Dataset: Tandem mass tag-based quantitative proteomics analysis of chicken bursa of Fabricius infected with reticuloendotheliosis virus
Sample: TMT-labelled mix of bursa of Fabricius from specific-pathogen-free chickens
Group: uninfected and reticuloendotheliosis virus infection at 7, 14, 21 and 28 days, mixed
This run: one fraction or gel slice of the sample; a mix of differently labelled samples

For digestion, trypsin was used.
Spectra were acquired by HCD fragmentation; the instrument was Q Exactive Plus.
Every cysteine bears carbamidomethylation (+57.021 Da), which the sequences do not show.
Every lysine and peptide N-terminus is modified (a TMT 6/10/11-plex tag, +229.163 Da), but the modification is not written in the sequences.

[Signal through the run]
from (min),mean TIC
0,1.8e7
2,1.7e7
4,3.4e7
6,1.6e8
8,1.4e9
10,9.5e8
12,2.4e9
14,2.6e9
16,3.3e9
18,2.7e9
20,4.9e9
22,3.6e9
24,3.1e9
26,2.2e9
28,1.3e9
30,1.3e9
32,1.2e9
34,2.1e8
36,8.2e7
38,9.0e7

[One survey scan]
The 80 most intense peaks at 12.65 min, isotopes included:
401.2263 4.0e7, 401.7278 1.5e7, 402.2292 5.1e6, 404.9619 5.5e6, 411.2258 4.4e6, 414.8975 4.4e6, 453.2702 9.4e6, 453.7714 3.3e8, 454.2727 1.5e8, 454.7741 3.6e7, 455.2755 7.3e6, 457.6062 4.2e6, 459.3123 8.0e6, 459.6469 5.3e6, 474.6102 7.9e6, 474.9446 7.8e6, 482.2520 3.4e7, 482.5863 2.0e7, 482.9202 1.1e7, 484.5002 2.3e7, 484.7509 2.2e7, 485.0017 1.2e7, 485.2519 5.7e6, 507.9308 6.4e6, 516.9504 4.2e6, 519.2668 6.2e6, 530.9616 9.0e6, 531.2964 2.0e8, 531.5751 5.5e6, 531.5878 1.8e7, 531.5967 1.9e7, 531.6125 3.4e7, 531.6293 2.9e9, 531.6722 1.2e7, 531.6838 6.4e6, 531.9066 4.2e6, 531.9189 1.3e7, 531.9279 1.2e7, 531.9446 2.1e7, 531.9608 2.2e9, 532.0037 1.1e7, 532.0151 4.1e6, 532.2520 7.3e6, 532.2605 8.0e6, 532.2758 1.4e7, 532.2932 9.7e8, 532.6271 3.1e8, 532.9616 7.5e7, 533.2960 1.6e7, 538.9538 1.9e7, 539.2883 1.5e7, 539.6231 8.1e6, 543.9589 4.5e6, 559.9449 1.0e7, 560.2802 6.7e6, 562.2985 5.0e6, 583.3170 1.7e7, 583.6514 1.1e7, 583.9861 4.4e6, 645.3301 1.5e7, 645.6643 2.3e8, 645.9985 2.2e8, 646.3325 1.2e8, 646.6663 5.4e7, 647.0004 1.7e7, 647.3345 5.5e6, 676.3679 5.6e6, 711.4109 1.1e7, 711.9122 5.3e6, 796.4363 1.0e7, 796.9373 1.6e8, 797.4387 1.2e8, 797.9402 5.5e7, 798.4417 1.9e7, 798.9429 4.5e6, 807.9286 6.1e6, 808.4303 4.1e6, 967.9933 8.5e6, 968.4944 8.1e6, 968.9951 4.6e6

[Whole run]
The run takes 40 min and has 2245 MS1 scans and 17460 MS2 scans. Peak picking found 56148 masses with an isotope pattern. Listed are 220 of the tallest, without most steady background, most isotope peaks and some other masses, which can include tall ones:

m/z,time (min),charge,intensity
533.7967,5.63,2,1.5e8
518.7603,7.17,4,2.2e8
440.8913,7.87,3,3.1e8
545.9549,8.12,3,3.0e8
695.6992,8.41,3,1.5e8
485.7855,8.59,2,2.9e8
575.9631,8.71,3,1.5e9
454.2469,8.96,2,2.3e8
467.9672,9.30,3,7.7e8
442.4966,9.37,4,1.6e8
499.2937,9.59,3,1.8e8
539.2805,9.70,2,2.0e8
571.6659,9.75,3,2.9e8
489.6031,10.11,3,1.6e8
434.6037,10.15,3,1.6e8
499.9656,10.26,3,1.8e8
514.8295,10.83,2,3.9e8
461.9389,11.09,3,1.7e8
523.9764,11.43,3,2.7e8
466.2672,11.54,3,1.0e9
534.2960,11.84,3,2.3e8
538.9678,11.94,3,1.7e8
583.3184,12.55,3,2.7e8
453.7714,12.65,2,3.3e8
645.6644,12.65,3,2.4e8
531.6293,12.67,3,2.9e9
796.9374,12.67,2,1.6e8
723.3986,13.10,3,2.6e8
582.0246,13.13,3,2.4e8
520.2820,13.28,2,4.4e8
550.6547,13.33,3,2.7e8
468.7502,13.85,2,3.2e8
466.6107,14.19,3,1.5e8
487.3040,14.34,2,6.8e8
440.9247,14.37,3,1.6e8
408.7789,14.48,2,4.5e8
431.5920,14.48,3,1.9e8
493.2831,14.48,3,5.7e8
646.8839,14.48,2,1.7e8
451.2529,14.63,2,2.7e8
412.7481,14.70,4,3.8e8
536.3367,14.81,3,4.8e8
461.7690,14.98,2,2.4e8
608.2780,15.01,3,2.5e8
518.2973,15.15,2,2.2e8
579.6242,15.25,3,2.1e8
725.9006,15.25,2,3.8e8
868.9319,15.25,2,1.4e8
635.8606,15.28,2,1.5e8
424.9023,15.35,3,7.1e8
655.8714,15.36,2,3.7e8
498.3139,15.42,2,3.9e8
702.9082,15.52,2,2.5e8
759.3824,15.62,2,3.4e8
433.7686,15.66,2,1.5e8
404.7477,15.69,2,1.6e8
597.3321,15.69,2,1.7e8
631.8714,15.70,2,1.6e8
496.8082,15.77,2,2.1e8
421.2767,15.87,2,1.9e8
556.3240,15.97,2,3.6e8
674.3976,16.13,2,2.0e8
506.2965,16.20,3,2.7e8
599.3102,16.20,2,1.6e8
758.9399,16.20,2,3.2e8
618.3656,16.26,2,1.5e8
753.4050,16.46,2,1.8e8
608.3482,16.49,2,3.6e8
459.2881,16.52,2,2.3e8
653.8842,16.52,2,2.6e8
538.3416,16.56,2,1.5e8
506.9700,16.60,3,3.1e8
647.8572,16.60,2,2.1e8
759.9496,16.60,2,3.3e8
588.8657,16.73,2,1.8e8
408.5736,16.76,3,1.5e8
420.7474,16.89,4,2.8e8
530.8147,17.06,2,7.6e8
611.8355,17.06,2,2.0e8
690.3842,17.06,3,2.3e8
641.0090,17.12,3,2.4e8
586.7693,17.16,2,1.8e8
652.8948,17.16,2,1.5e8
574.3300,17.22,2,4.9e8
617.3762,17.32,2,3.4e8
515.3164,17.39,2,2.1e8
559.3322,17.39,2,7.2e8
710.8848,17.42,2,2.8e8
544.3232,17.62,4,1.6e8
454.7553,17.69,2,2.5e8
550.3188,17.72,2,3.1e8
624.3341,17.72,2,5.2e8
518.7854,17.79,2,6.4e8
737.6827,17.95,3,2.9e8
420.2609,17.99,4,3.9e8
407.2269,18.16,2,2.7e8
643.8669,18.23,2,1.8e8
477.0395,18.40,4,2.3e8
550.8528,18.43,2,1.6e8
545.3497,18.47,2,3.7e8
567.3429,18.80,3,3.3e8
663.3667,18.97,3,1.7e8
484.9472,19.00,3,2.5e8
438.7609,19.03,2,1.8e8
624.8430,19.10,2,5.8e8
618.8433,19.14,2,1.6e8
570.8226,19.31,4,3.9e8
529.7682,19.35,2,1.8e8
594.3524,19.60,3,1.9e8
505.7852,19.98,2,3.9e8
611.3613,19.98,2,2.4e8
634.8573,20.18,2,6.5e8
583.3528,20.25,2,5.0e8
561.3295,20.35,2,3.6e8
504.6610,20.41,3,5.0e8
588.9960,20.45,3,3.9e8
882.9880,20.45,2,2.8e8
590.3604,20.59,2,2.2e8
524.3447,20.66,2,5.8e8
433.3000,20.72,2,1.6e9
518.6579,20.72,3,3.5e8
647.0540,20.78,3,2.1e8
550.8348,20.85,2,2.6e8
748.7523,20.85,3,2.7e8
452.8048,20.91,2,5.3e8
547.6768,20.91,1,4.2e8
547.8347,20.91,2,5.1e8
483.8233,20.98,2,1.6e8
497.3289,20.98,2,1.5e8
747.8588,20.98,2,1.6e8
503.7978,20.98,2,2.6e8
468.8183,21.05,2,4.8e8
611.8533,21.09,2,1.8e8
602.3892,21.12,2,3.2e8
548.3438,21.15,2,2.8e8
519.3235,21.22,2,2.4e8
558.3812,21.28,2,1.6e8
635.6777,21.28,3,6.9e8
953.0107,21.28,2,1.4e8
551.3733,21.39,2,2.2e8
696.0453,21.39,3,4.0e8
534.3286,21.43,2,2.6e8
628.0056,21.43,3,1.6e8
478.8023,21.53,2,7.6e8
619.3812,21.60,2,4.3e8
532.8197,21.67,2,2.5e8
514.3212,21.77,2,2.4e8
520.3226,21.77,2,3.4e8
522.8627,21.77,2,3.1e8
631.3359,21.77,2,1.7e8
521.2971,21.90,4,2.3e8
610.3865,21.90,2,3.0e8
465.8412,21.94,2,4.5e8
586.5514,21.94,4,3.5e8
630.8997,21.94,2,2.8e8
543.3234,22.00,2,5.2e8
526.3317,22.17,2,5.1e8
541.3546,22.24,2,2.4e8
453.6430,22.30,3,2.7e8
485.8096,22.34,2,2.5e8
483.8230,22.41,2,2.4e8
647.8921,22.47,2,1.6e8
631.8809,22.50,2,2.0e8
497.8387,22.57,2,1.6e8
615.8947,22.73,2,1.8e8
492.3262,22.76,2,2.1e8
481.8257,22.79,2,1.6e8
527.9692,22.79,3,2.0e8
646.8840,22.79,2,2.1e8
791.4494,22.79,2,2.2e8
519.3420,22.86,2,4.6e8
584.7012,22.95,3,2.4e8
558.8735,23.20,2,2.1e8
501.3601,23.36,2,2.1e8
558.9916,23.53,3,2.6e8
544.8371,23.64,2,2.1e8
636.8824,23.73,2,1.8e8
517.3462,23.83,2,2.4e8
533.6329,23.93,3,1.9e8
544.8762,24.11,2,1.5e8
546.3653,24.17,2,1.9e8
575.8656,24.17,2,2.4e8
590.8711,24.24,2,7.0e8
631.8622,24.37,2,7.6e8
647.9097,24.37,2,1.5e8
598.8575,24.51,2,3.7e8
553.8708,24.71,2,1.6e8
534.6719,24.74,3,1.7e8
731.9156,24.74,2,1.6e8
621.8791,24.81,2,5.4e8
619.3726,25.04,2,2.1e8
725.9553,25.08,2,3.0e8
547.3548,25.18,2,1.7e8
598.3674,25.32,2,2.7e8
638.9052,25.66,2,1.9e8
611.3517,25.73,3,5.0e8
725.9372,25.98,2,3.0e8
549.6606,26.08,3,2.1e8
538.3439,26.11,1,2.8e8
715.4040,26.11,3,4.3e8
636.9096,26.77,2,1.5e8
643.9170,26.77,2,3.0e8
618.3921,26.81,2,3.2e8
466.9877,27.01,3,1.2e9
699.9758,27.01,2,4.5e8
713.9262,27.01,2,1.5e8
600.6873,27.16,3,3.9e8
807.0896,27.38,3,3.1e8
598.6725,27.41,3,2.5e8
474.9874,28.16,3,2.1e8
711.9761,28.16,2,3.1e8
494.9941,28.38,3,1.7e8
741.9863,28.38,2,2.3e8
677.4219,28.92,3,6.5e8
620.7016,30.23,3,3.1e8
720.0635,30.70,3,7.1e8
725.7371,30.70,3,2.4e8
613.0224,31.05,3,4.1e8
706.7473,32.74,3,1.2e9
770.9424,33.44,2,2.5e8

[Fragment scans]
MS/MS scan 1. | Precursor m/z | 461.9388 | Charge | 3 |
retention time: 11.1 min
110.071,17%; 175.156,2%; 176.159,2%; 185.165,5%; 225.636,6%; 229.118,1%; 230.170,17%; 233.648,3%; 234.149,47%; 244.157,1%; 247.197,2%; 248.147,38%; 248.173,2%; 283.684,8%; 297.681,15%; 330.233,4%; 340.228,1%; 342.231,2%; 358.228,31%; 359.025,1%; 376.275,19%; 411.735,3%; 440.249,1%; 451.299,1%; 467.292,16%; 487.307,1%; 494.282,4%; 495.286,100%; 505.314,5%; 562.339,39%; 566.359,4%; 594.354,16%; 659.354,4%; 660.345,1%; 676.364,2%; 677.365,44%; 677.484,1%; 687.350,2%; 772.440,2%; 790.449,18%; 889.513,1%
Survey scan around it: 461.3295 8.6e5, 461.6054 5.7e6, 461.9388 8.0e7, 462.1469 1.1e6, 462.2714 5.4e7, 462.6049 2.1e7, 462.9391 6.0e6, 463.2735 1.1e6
Leading candidate: QHVIDGEK - 0.99
Assignments:
110.07  Imm-H
229.12  internal-ID
230.17  intact tag
244.16  y2-H2O++
248.15  b2++
297.68  b3++
330.23  a1
358.23  b1
376.28  y1
411.74  b5++
440.25  b6++
467.29  a2
487.31  y2-H2O
495.29  b2
505.31  y2
562.34  y3
566.36  a3
594.35  b3
659.35  y4-H2O
660.35  y4-NH3
677.37  y4
772.44  y5-H2O
790.45  y5
889.51  y6

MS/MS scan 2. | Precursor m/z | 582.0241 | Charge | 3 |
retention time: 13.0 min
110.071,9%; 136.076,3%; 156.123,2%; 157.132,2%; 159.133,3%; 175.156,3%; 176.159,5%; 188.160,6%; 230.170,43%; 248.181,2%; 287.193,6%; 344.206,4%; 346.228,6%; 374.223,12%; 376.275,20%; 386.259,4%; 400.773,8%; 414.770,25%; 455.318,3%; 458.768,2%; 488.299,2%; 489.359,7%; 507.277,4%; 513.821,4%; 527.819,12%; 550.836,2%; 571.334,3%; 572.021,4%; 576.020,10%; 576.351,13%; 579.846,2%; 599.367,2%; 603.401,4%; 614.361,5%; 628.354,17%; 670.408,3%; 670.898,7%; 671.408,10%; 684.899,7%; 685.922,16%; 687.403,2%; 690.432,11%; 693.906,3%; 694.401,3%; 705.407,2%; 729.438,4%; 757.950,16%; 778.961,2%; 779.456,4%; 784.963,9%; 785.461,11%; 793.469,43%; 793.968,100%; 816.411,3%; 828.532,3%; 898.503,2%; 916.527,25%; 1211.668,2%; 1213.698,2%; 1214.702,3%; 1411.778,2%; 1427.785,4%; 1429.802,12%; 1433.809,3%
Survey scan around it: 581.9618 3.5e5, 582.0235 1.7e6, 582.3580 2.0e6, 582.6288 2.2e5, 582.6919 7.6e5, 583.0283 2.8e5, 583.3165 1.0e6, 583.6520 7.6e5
Leading candidate: GSPKPESNIK - 0.99
Assignments:
230.17  intact tag
287.19  b1
346.23  a2
374.22  b2
376.28  y1
414.77  b4++
458.77  y6++
489.36  y2
527.82  b6++
571.33  b7++
576.02  p-H2O+++
576.35  p-NH3+++
603.40  y3
628.35  b8++
684.90  b9++
685.92  y8++
690.43  y4
729.44  y9++
828.53  b4
916.53  y6

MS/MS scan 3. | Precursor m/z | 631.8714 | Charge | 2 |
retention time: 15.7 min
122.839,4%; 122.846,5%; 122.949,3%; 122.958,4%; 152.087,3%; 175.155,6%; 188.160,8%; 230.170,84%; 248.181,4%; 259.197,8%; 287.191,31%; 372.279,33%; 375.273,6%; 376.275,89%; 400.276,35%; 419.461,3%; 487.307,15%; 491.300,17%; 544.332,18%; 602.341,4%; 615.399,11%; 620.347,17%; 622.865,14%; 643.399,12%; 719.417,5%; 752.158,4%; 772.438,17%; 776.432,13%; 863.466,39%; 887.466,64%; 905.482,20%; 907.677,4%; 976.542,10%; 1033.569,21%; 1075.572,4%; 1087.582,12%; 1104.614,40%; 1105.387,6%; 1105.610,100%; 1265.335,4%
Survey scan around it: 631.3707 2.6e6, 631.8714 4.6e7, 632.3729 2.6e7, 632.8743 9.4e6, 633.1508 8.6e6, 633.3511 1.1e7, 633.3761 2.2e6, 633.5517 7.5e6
Leading candidate: GISGVEDK - 0.99
Assignments:
230.17  intact tag
259.20  a1
287.19  b1
372.28  a2
376.28  y1
400.28  b2
487.31  b3
491.30  y2
544.33  b4
602.34  y3-H2O
615.40  a5
620.35  y3
622.87  p-H2O++
643.40  b5
719.42  y4
772.44  b6
776.43  y5
863.47  y6
887.47  b7
976.54  y7

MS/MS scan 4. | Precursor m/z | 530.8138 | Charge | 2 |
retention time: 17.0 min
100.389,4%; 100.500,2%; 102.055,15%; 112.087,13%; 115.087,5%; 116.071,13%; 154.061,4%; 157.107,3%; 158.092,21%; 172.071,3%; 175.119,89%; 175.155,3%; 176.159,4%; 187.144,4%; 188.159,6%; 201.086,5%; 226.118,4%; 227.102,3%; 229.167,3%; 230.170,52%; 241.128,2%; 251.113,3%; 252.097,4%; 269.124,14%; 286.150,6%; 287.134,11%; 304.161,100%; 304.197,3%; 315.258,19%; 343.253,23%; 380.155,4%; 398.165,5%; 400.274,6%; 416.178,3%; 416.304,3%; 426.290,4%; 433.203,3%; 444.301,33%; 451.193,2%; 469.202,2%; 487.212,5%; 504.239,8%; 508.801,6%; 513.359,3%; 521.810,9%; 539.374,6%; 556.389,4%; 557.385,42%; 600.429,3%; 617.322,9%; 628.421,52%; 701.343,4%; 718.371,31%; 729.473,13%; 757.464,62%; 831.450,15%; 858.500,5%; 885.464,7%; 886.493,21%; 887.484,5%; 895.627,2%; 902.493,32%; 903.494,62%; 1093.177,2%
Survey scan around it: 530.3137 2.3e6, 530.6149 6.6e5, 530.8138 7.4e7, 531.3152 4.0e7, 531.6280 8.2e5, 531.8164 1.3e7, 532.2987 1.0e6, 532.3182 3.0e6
Leading candidate: LTIAEER - 0.99
Assignments:
102.06  Imm-E
112.09  Imm-R-NH3
157.11  y1-H2O
158.09  y1-NH3
175.12  y1
201.09  internal-AE
230.17  intact tag
286.15  y2-H2O
287.13  y2-NH3
304.16  y2
315.26  a1
343.25  b1
416.18  y3-NH3
416.30  a2
426.29  b2-H2O
433.20  y3
444.30  b2
487.21  y4-NH3
504.24  y4
521.81  p-H2O++
539.37  b3-H2O
557.39  b3
600.43  a4
617.32  y5
628.42  b4
701.34  y6-NH3
718.37  y6
729.47  a5
757.46  b5

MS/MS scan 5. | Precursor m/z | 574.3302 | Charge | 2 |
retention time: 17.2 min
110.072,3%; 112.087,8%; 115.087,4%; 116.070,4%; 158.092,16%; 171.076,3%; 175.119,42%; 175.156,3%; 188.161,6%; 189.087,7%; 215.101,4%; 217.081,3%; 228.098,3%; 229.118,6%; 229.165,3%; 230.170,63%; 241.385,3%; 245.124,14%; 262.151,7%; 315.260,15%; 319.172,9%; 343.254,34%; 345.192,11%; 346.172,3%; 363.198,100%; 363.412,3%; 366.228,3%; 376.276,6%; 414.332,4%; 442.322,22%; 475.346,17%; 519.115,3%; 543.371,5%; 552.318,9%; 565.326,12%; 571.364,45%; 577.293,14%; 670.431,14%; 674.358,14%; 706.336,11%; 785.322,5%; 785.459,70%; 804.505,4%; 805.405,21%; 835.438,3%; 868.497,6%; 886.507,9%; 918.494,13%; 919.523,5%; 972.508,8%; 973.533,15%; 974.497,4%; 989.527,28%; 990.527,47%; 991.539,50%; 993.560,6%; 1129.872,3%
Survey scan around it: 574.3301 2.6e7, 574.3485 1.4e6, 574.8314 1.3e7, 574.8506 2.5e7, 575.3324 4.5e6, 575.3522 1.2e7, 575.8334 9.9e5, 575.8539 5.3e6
Leading candidate: LVEVDTSR - 0.99
Assignments:
112.09  Imm-R-NH3
158.09  y1-NH3
171.08  internal-TS-H2O
175.12  y1
189.09  internal-TS
215.10  internal-VD
217.08  internal-DT
229.12  internal-VE
230.17  intact tag
245.12  y2-NH3
262.15  y2
315.26  a1
343.25  b1
346.17  y3-NH3
363.20  y3
442.32  b2
543.37  a3
565.33  p-H2O++
571.36  b3
577.29  y5
670.43  b4
706.34  y6
785.46  b5
805.41  y7
868.50  b6-H2O
886.51  b6
973.53  b7

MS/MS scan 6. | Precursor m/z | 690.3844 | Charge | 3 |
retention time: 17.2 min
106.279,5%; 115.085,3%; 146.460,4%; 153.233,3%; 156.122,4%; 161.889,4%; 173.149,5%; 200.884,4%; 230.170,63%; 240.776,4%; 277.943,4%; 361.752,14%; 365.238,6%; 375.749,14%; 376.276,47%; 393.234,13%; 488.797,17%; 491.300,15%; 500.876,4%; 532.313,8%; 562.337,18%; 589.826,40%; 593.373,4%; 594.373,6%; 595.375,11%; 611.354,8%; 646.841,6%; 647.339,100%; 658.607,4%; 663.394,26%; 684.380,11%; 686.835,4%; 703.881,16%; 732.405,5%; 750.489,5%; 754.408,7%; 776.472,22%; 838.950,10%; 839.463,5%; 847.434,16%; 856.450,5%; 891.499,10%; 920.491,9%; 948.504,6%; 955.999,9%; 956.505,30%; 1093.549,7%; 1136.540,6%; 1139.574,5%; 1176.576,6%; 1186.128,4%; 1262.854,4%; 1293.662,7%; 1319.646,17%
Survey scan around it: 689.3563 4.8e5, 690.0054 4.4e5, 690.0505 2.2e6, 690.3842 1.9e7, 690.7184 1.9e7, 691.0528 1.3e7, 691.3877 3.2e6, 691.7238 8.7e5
Leading candidate: YKPESDDLTADK - 0.99
Assignments:
230.17  intact tag
365.24  a1
375.75  b2++
376.28  y1
393.23  b1
488.80  b4++
491.30  y2
532.31  b5++
562.34  y3
589.83  b6++
647.34  b7++
663.39  y4
684.38  p-H2O+++
703.88  b8++
750.49  b2
754.41  b9++
776.47  y5
838.95  y11++
847.43  b11++
891.50  y6
1093.55  y8
1293.66  b7
1319.65  y10

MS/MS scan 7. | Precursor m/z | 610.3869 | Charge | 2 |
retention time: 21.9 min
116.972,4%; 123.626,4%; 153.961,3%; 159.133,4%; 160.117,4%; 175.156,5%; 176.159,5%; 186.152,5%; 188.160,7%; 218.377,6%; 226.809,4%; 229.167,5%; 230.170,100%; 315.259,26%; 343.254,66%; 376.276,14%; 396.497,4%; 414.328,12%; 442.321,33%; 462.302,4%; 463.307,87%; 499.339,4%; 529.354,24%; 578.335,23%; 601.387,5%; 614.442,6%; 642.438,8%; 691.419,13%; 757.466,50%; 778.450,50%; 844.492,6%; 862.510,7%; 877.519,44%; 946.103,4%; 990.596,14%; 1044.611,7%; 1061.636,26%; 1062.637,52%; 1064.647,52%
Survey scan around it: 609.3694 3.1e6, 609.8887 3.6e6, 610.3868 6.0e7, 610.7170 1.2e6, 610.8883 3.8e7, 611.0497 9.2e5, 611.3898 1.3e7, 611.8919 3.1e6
Leading candidate: LVSIDSK - 0.99
Assignments:
230.17  intact tag
315.26  a1
343.25  b1
376.28  y1
414.33  a2
442.32  b2
463.31  y2
529.35  b3
578.34  y3
601.39  p-H2O++
614.44  a4
642.44  b4
691.42  y4
757.47  b5
778.45  y5
844.49  b6
877.52  y6

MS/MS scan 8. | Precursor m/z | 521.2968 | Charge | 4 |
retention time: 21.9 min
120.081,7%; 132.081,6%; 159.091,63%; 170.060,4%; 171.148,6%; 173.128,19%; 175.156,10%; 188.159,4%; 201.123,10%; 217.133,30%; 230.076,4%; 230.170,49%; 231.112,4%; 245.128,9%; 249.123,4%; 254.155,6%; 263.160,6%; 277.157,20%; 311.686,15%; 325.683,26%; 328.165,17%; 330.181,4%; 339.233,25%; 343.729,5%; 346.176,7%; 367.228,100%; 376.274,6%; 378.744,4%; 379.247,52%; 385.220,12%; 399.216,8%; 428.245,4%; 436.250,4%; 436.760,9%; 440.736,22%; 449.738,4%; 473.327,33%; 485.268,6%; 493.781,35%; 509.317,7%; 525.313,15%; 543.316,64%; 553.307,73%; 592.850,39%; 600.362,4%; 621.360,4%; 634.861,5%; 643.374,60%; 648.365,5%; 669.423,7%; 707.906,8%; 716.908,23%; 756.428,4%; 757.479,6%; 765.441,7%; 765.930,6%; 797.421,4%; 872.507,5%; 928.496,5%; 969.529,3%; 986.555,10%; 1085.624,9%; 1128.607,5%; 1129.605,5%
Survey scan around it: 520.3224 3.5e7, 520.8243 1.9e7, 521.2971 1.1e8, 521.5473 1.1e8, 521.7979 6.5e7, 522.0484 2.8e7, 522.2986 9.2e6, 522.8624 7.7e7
Leading candidate: HWPFTVVNDAGRPK - 0.99
Assignments:
120.08  Imm-F
159.09  Imm-W
173.13  internal-TV-CO
201.12  internal-TV
217.13  internal-PF-CO
230.08  internal-ND
230.17  intact tag
231.11  internal-FT-H2O
245.13  internal-PF
249.12  internal-FT
277.16  b2++
325.68  b3++
328.17  internal-PFT-H2O
339.23  a1
343.73  y4++
346.18  internal-PFT
367.23  b1
376.27  y1
379.25  y5++
399.22  b4++
428.25  y6-NH3++
436.76  y6++
440.74  b5-H2O++
449.74  b5++
473.33  y2
485.27  y7-NH3++
493.78  y7++
525.31  a2
543.32  y8++
553.31  b2
592.85  y9++
634.86  y10-NH3++
643.37  y10++
669.42  y4-NH3
707.91  y11-H2O++
716.91  y11++
756.43  y12-H2O++
757.48  y5
765.44  y12++
797.42  b4
872.51  y6
969.53  y7-NH3
986.56  y7
1085.62  y8

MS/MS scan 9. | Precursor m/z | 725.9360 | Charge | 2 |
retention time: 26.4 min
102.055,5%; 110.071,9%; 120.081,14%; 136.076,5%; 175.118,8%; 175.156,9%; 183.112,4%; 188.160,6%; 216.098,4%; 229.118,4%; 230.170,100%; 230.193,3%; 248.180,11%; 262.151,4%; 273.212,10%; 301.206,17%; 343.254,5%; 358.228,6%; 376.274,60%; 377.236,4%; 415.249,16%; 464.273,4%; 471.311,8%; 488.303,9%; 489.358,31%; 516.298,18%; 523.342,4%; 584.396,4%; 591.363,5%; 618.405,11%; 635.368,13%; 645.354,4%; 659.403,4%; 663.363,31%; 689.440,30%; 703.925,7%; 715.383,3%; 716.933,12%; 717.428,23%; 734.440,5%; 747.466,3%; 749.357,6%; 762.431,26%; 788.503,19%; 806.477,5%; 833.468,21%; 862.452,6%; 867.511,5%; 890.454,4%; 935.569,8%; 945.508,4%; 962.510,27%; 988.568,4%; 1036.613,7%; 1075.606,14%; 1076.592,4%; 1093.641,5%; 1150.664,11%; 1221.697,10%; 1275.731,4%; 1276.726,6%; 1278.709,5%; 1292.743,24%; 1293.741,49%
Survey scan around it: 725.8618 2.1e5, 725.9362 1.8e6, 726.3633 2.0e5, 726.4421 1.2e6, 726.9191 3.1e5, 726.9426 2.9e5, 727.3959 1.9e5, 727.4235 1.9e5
Leading candidate: ANTFVAELK - 0.99
Assignments:
102.06  Imm-E
120.08  Imm-F
216.10  internal-NT
230.17  intact tag
273.21  a1
301.21  b1
376.27  y1
415.25  b2
488.30  a3
489.36  y2
516.30  b3
618.41  y3
635.37  a4
645.35  b4-H2O
663.36  b4
689.44  y4
716.93  p-H2O++
717.43  p-NH3++
734.44  a5
762.43  b5
788.50  y5
833.47  b6
935.57  y6
962.51  b7
1036.61  y7
1075.61  b8
1150.66  y8

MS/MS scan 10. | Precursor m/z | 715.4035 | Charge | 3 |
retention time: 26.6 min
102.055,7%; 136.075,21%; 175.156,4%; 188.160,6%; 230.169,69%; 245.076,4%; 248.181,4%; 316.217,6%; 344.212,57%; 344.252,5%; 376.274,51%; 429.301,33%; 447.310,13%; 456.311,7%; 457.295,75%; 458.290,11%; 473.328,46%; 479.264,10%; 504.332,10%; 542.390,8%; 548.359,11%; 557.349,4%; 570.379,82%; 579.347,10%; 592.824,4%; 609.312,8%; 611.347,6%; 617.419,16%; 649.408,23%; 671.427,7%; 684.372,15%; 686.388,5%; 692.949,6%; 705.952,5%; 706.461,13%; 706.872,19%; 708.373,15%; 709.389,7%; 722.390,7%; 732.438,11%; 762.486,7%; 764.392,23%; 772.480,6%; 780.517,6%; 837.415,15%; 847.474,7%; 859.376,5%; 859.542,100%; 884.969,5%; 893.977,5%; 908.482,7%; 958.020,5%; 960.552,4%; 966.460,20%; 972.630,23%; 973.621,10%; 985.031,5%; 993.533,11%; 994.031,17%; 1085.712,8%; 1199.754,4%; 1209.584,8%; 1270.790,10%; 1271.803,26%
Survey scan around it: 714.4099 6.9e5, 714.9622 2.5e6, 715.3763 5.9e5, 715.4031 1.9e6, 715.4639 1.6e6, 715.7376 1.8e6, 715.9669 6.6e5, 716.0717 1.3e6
Leading candidate: VEVERDNLLDDLQK - 0.99
Assignments:
102.06  Imm-E
230.17  intact tag
376.27  y1
458.29  b2
479.26  b6++
504.33  y2
557.35  b3
592.82  b8++
617.42  y3
686.39  b4
706.87  b10++
709.39  p-H2O+++
732.44  y4
764.39  b11++
847.47  y5
884.97  b13++
908.48  y13++
960.55  y6
Apparently also in the isolation window: NILPITTAK (2+, m/z 714.96): y2 447.31, b2 457.30, y3 548.36, b3 570.38, y4 649.41, y5 762.49, b5 780.52, y6 859.54, y7 972.63, y8 1085.71

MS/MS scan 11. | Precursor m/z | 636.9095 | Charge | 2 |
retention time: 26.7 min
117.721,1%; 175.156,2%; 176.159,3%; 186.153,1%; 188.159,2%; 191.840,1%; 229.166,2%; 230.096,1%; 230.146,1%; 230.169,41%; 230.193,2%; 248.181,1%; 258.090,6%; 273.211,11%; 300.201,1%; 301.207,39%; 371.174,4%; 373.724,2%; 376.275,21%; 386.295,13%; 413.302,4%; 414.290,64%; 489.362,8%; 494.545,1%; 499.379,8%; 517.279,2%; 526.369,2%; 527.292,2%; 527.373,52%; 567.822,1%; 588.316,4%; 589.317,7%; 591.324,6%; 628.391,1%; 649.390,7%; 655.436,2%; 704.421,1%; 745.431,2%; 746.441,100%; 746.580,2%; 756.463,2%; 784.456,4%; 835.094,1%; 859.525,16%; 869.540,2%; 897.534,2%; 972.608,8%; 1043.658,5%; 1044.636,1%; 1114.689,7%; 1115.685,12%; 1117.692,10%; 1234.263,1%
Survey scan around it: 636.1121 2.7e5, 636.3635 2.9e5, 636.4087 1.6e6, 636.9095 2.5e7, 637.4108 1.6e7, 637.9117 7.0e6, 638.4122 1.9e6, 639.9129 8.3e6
Leading candidate: AIIPCIK - 0.99
Assignments:
230.10  internal-PC-CO
230.17  intact tag
258.09  internal-PC
273.21  a1
301.21  b1
371.17  internal-IPC
373.72  y4++
376.28  y1
386.30  a2
414.29  b2
489.36  y2
499.38  a3
527.37  b3
628.39  p-NH3++
649.39  y3
746.44  y4
756.46  a5
784.46  b5
859.53  y5
869.54  a6
897.53  b6
972.61  y6

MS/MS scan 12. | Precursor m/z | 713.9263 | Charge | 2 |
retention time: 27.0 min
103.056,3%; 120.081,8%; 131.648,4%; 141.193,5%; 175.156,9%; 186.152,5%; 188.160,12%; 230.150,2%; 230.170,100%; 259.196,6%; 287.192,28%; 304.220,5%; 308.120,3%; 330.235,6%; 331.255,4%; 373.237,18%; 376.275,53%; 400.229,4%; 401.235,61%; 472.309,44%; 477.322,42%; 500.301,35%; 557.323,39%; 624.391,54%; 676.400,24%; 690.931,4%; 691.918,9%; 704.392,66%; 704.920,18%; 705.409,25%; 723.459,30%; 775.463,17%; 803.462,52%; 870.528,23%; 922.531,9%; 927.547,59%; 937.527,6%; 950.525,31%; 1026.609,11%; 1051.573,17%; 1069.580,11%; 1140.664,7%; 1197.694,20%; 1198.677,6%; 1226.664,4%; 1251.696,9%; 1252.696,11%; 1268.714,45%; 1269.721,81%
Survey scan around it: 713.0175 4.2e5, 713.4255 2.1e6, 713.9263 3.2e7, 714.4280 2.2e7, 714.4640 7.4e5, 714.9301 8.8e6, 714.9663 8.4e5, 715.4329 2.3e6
Leading candidate: GNVGFVFTK - 0.99
Assignments:
120.08  Imm-F
230.17  intact tag
259.20  a1
287.19  b1
373.24  a2
376.28  y1
401.24  b2
472.31  a3
477.32  y2
500.30  b3
557.32  b4
624.39  y3
676.40  a5
704.39  b5
704.92  p-H2O++
705.41  p-NH3++
723.46  y4
775.46  a6
803.46  b6
870.53  y5
922.53  a7
927.55  y6
950.53  b7
1026.61  y7
1051.57  b8
1140.66  y8

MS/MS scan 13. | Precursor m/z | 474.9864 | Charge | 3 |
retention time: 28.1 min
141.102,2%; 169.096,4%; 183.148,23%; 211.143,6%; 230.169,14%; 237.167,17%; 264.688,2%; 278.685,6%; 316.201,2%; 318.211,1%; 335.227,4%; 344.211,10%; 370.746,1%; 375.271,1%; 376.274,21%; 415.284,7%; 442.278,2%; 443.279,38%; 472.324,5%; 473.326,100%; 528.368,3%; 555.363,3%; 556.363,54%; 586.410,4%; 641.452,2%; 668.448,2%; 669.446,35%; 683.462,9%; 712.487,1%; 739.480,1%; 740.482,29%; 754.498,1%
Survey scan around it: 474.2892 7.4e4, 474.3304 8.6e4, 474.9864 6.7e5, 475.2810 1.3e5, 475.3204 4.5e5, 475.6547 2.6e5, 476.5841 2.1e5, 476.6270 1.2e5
Leading candidate: NVIIAPLPK - 0.99
Assignments:
141.10  internal-AP-CO
169.10  internal-AP
183.15  internal-PL-CO
211.14  internal-PL
230.17  intact tag
237.17  y2++
344.21  b1
376.27  y1
415.28  a2
443.28  b2
473.33  y2
528.37  a3
556.36  b3
586.41  y3
641.45  a4
669.45  b4
683.46  y4
712.49  a5
740.48  b5
754.50  y5

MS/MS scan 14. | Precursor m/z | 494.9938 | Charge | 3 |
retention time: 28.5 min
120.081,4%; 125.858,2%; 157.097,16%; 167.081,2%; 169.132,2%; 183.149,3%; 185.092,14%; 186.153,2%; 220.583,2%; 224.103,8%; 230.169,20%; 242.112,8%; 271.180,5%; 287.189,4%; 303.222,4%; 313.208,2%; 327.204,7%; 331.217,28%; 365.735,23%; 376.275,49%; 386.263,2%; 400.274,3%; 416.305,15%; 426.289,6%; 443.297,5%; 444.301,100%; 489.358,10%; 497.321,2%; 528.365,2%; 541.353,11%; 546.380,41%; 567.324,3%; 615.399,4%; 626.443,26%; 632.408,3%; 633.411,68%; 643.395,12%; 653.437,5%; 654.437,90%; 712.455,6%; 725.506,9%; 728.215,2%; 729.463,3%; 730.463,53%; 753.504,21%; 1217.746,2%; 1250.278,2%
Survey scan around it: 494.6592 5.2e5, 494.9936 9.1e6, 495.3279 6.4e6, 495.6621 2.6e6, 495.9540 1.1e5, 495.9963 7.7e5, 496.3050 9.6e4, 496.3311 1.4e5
Leading candidate: TIPIVPSGIK - 0.99
Assignments:
157.10  internal-PS-CO
167.08  internal-PS-H2O
185.09  internal-PS
224.10  internal-PSG-H2O
230.17  intact tag
242.11  internal-PSG
303.22  a1
331.22  b1
365.74  y5++
376.28  y1
416.31  a2
426.29  b2-H2O
444.30  b2
489.36  y2
528.37  y3-H2O
541.35  b3
546.38  y3
615.40  y4-H2O
626.44  a4
633.41  y4
654.44  b4
712.46  y5-H2O
725.51  a5
730.46  y5
753.50  b5

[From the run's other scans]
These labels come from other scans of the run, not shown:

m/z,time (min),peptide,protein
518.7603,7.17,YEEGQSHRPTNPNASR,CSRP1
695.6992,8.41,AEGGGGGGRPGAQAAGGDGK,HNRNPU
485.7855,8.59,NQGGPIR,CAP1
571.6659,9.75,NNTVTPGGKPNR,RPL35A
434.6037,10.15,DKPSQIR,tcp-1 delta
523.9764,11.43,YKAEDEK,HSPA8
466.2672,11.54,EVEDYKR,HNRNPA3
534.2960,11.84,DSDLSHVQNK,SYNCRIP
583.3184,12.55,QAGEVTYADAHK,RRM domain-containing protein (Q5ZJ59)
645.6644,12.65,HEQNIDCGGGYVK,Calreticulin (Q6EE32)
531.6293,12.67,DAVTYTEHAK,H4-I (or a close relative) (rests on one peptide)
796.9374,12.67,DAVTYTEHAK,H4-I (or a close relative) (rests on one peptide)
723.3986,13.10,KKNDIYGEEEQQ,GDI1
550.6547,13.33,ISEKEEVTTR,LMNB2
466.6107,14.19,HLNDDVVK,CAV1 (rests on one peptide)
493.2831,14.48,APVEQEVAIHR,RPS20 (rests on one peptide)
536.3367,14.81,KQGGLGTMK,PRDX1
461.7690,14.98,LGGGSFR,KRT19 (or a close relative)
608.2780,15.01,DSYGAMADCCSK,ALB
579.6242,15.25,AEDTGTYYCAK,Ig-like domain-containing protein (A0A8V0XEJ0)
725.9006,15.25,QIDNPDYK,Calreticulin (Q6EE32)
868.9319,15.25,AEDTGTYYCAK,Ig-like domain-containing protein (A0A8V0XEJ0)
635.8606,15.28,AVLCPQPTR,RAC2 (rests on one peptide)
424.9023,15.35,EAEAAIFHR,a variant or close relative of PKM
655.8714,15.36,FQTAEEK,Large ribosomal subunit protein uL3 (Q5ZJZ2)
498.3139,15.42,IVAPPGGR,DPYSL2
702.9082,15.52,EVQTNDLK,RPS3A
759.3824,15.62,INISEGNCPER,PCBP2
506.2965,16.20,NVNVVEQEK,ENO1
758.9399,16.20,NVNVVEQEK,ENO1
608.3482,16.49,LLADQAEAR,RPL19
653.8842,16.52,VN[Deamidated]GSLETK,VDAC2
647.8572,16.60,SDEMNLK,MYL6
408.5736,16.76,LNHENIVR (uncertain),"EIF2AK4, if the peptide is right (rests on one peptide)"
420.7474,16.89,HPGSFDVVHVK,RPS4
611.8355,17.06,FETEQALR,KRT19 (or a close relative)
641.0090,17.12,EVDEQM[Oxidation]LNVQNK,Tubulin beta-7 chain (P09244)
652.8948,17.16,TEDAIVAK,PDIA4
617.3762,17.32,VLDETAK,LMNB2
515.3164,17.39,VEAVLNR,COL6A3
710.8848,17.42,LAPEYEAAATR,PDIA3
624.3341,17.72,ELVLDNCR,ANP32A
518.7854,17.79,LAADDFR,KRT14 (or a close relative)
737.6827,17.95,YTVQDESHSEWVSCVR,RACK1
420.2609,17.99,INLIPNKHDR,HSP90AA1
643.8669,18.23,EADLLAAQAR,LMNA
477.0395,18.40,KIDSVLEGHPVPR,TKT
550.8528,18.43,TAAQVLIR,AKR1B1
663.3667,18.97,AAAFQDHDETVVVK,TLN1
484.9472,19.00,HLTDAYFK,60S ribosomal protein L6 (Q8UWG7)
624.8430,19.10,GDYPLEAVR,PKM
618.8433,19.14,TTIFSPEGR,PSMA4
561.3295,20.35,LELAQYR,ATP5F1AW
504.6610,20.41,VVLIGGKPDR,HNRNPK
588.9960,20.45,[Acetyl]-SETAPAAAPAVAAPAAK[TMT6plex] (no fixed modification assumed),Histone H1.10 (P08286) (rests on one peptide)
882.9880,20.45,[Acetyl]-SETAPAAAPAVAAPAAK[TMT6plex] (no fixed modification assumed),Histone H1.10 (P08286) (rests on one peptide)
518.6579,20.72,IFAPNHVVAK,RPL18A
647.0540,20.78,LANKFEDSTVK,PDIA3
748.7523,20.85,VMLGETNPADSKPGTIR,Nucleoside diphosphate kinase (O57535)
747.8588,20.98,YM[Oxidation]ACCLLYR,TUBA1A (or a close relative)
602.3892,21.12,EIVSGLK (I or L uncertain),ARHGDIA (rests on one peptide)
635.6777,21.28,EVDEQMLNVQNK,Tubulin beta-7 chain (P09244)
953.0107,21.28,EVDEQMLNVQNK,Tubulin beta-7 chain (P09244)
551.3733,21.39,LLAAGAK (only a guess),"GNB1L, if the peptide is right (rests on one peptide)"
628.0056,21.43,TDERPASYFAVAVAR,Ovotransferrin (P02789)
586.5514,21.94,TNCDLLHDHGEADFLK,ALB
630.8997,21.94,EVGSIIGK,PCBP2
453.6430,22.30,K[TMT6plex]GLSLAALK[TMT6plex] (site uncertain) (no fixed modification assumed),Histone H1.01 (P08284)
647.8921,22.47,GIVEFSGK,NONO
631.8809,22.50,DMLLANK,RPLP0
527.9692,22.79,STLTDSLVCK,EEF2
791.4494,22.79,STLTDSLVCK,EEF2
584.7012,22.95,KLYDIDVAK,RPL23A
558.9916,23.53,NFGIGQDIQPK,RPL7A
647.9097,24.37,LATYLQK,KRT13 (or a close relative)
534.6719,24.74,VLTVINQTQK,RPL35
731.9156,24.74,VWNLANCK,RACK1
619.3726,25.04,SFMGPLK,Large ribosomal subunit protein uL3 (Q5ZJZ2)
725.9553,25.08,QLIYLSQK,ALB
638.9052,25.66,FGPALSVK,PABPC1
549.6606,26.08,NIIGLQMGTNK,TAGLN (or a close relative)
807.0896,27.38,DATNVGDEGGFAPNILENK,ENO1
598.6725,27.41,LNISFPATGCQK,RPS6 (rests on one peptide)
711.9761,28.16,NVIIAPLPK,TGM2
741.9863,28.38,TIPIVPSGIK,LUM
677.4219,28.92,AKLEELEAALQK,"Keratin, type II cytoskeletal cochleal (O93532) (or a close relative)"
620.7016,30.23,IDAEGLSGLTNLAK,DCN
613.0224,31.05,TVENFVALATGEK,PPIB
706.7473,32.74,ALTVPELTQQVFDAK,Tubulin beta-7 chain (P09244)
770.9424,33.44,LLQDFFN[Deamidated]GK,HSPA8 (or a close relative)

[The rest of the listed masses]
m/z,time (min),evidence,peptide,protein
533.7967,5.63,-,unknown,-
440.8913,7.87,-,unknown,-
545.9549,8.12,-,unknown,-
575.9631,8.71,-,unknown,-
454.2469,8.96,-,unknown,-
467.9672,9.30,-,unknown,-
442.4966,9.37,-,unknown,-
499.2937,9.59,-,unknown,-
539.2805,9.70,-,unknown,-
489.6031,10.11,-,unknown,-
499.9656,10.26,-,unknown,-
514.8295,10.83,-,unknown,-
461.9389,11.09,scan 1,QHVIDGEK,PA2G4
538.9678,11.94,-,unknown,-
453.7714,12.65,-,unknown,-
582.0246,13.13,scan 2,GSPKPESNIK,LSP1P1
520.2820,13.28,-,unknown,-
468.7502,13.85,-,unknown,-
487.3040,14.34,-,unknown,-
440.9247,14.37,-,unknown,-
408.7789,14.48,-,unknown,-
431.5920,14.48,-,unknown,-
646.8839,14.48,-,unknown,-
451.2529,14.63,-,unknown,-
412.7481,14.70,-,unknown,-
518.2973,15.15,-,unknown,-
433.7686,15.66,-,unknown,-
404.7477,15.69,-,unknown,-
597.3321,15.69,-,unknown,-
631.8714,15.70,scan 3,GISGVEDK,TKT
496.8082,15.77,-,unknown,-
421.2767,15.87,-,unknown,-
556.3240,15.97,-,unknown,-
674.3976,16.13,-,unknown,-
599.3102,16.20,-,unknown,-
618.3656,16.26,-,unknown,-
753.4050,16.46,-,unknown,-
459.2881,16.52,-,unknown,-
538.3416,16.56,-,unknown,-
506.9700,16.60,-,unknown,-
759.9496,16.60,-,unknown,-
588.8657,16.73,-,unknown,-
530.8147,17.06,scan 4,LTIAEER,RPS4
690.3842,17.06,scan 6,YKPESDDLTADK,P4HB
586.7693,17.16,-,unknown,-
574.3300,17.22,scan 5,LVEVDTSR,LMNB2
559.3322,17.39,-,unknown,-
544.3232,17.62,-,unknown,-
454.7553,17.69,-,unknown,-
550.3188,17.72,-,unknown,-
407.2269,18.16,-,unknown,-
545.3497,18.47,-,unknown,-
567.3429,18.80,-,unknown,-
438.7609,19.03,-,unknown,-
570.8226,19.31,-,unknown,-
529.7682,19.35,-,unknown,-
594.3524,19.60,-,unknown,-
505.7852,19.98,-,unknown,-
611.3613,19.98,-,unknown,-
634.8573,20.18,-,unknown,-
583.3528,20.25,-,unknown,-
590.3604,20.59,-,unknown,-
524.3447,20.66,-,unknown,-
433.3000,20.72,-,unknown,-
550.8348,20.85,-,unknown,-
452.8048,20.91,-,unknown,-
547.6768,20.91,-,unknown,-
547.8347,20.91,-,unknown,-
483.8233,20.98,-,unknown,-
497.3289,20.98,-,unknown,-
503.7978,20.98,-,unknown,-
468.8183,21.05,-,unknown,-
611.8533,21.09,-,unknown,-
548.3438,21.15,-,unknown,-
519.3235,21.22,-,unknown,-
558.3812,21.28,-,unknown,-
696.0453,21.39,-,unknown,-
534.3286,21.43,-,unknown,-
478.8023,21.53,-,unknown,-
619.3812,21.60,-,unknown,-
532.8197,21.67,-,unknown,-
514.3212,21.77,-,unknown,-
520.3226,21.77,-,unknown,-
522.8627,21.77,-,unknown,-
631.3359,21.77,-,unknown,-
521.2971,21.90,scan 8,HWPFTVVNDAGRPK,HSPA8
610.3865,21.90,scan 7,LVSIDSK,Filamin (Q90WF1)
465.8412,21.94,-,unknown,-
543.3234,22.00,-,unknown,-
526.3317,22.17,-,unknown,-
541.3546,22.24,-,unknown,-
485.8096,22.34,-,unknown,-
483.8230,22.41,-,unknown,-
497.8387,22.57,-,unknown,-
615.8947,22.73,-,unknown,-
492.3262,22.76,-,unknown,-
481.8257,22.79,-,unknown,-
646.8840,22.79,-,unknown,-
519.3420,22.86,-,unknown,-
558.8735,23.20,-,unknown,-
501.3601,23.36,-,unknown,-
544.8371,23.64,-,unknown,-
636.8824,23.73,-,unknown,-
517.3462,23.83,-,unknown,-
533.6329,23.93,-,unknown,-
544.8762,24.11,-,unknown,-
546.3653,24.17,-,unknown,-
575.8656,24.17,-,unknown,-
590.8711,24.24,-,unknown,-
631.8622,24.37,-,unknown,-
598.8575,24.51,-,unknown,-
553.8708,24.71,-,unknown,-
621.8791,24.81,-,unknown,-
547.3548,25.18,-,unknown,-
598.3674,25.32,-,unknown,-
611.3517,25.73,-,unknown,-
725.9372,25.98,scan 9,ANTFVAELK,MDH2
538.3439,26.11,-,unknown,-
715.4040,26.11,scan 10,VEVERDNLLDDLQK,DES
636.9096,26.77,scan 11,AIIPCIK,EIF4A2
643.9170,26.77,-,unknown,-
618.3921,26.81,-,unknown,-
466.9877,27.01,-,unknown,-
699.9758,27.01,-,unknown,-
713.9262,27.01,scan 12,GNVGFVFTK,RPLP0
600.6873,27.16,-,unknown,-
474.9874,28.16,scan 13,NVIIAPLPK,TGM2
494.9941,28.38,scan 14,TIPIVPSGIK,LUM
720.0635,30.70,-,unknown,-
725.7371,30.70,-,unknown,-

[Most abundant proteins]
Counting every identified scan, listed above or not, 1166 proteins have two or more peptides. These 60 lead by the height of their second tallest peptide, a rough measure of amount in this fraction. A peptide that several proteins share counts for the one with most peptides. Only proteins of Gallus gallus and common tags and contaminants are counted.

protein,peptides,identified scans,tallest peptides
Tubulin beta-7 chain (P09244),11,52,1.2e9 6.9e8 9.0e7
"Pyruvate kinase PKM (PKM, P00548)",7,24,7.1e8 5.8e8 4.1e8
"ATP synthase subunit alpha (ATP5F1AW, A0A8V0YK12)",2,3,3.8e8 3.6e8
"Poly(rC) binding protein 2 (PCBP2, A0A8V1A118)",5,10,4.7e8 3.4e8 2.8e8
"Lamin-B2 (LMNB2, P14732)",6,9,4.9e8 3.4e8 2.7e8
"Heat shock protein HSP 90-alpha (HSP90AA1, P11501)",9,22,3.9e8 3.2e8 7.7e7
"Alpha-enolase (ENO1, P51913)",3,9,3.2e8 3.1e8 1.4e6
"Albumin (ALB, P19121)",11,39,3.5e8 3.0e8 2.5e8
"Small ribosomal subunit protein eS4 (RPS4, P47836)",3,7,7.6e8 2.8e8 1.6e6
Nucleoside diphosphate kinase (O57535),2,9,3.7e8 2.7e8
"Heat shock cognate 71 kDa protein (HSPA8, O73885)",10,26,2.7e8 2.5e8 2.3e8
"GTP-binding nuclear protein Ran (RAN, P42558)",3,11,3.0e8 2.5e8 2.8e6
Calreticulin (Q6EE32),6,17,3.8e8 2.4e8 3.9e7
"Elongation factor 2 (EEF2, Q90705)",7,14,2.4e8 2.2e8 2.6e7
"Protein disulfide-isomerase A3 (PDIA3, Q8JG64)",7,15,2.8e8 2.1e8 1.1e8
"Large ribosomal subunit protein uL3 (RCJMB04_14e22, Q5ZJZ2)",4,8,3.7e8 2.1e8 9.1e5
"Keratin, type I cytoskeletal 19 (KRT19, O93256)",7,8,2.4e8 2.0e8 4.1e7
"Talin-1 (TLN1, P54939)",14,22,1.7e8 1.6e8 8.0e7
"Non-POU domain-containing octamer-binding protein (NONO, A0A8V0YZ19)",5,12,5.8e8 1.6e8 9.0e6
"Small ribosomal subunit protein RACK1 (RACK1, P63247)",2,9,2.9e8 1.6e8
"Transketolase (TKT, F1P1A5)",2,4,2.3e8 1.6e8
"Large ribosomal subunit protein uL10 (RPLP0, P47826)",4,8,2.0e8 1.5e8 1.9e6
"Protein disulfide-isomerase (P4HB, P09102)",3,7,2.3e8 1.4e8 1.6e7
Filamin (Q90WF1),11,20,3.0e8 1.3e8 8.7e7
"Collagen alpha-3(VI) chain (COL6A3, P15989)",14,24,2.1e8 1.2e8 8.0e7
"Polyadenylate-binding protein (PABPC1, A0A8V0YD15)",4,7,1.9e8 1.2e8 1.3e7
"Endoplasmic reticulum chaperone BiP (HSPA5, Q90593)",5,15,1.3e8 1.1e8 4.7e7
"Heterogeneous nuclear ribonucleoprotein A3 (HNRNPA3, A0A8V0ZQZ3)",5,11,1.0e9 1.1e8 1.6e7
"Protein disulfide-isomerase A4 (PDIA4, A0A8V0XTG7)",4,11,1.5e8 1.1e8 3.1e6
"Lamin-A (LMNA, P13648)",5,9,1.8e8 1.1e8 7.7e7
Ovotransferrin (P02789),10,21,1.6e8 9.0e7 4.4e7
"Adenylyl cyclase-associated protein (CAP1, A0A1D5Q032)",5,8,2.9e8 8.8e7 3.7e7
60S ribosomal protein L6 (Q8UWG7),2,4,2.5e8 8.8e7
"Destrin, actin depolymerizing factor (DSTN, A0A8V0Z8Y2)",4,7,1.2e8 8.5e7 1.8e7
"Myosin-11 (MYH11, P10587)",12,26,1.3e8 8.4e7 7.0e7
"Tubulin alpha-1A chain (TUBA1A, P02552)",8,13,1.6e8 8.4e7 1.5e7
"inorganic diphosphatase (PPA1, A0A8V0ZLD1)",3,7,1.2e8 8.3e7 4.7e6
"Spliceosome RNA helicase DDX39B (DDX39B, Q5ZHZ0)",4,6,1.1e8 8.1e7 9.5e5
"Multifunctional protein ADE2 (AIRC, P38024)",4,7,1.3e8 8.0e7 2.0e6
"Dihydropyrimidinase-related protein 2 (DPYSL2, Q90635)",4,7,3.9e8 7.6e7 6.9e7
"Ribosomal protein S11 (RPS11, A0A8V0X317)",2,3,5.2e8 7.4e7
"Myosin-9 (MYH9, P14105)",9,17,1.0e8 7.3e7 4.9e7
"Ubiquitin-ribosomal protein eS31 fusion protein (RPS27A, P79781)",5,11,3.2e8 7.2e7 3.8e7
"Actin-related protein 2 (ACTR2, P53488)",4,8,9.9e7 7.2e7 1.1e7
"Large ribosomal subunit protein eL8 (RPL7A, P32429)",5,13,2.6e8 7.1e7 2.3e7
"Aspartate--tRNA ligase, cytoplasmic (RCJMB04_16g5, Q5ZJQ5)",2,3,8.5e7 7.1e7
"40S ribosomal protein S8 (RPS8, A0A8V1A8R2)",3,7,1.8e8 6.7e7 1.5e6
"Acidic leucine-rich nuclear phosphoprotein 32 family member (ANP32A, A0A8V0Z1K7)",4,5,5.2e8 6.7e7 1.1e7
"Glyceraldehyde-3-phosphate dehydrogenase (GAPDH, P00356)",5,12,9.0e7 6.5e7 3.5e7
CgABP260 (Q90WF0),8,11,7.8e7 5.8e7 9.8e6
"WD repeat-containing protein 1 (WDR1, O93277)",7,11,1.1e8 5.8e7 2.3e7
"Small ribosomal subunit protein eS1 (RPS3A, A0A8V0XXX0)",3,5,2.5e8 5.7e7 2.0e6
"Sodium/potassium-transporting ATPase subunit alpha-1 (ATP1A1, P09572)",3,7,6.6e7 5.5e7 1.7e6
"Actin related protein 2/3 complex subunit 1B (ARPC1B, A0A8V0ZJA4)",3,5,1.4e8 5.4e7 7.2e6
"Vigilin (HDLBP, P81021)",4,10,7.1e7 5.3e7 3.2e7
"Myosin light polypeptide 6 (MYL6, P02607)",3,5,2.1e8 5.3e7 0
"Actin, cytoplasmic 1 (ACTB, P60706) (or a close relative)",12,21,4.1e8 5.2e7 1.8e7
"Cullin associated and neddylation dissociated 1 (CAND1, F1NHL2)",3,6,6.2e7 5.1e7 4.3e6
"Peptidyl-prolyl cis-trans isomerase D (PPID, E1BXG9)",3,6,6.4e7 5.1e7 9.0e6
"Desmin (DES, P02542)",5,10,4.3e8 4.9e7 7.9e6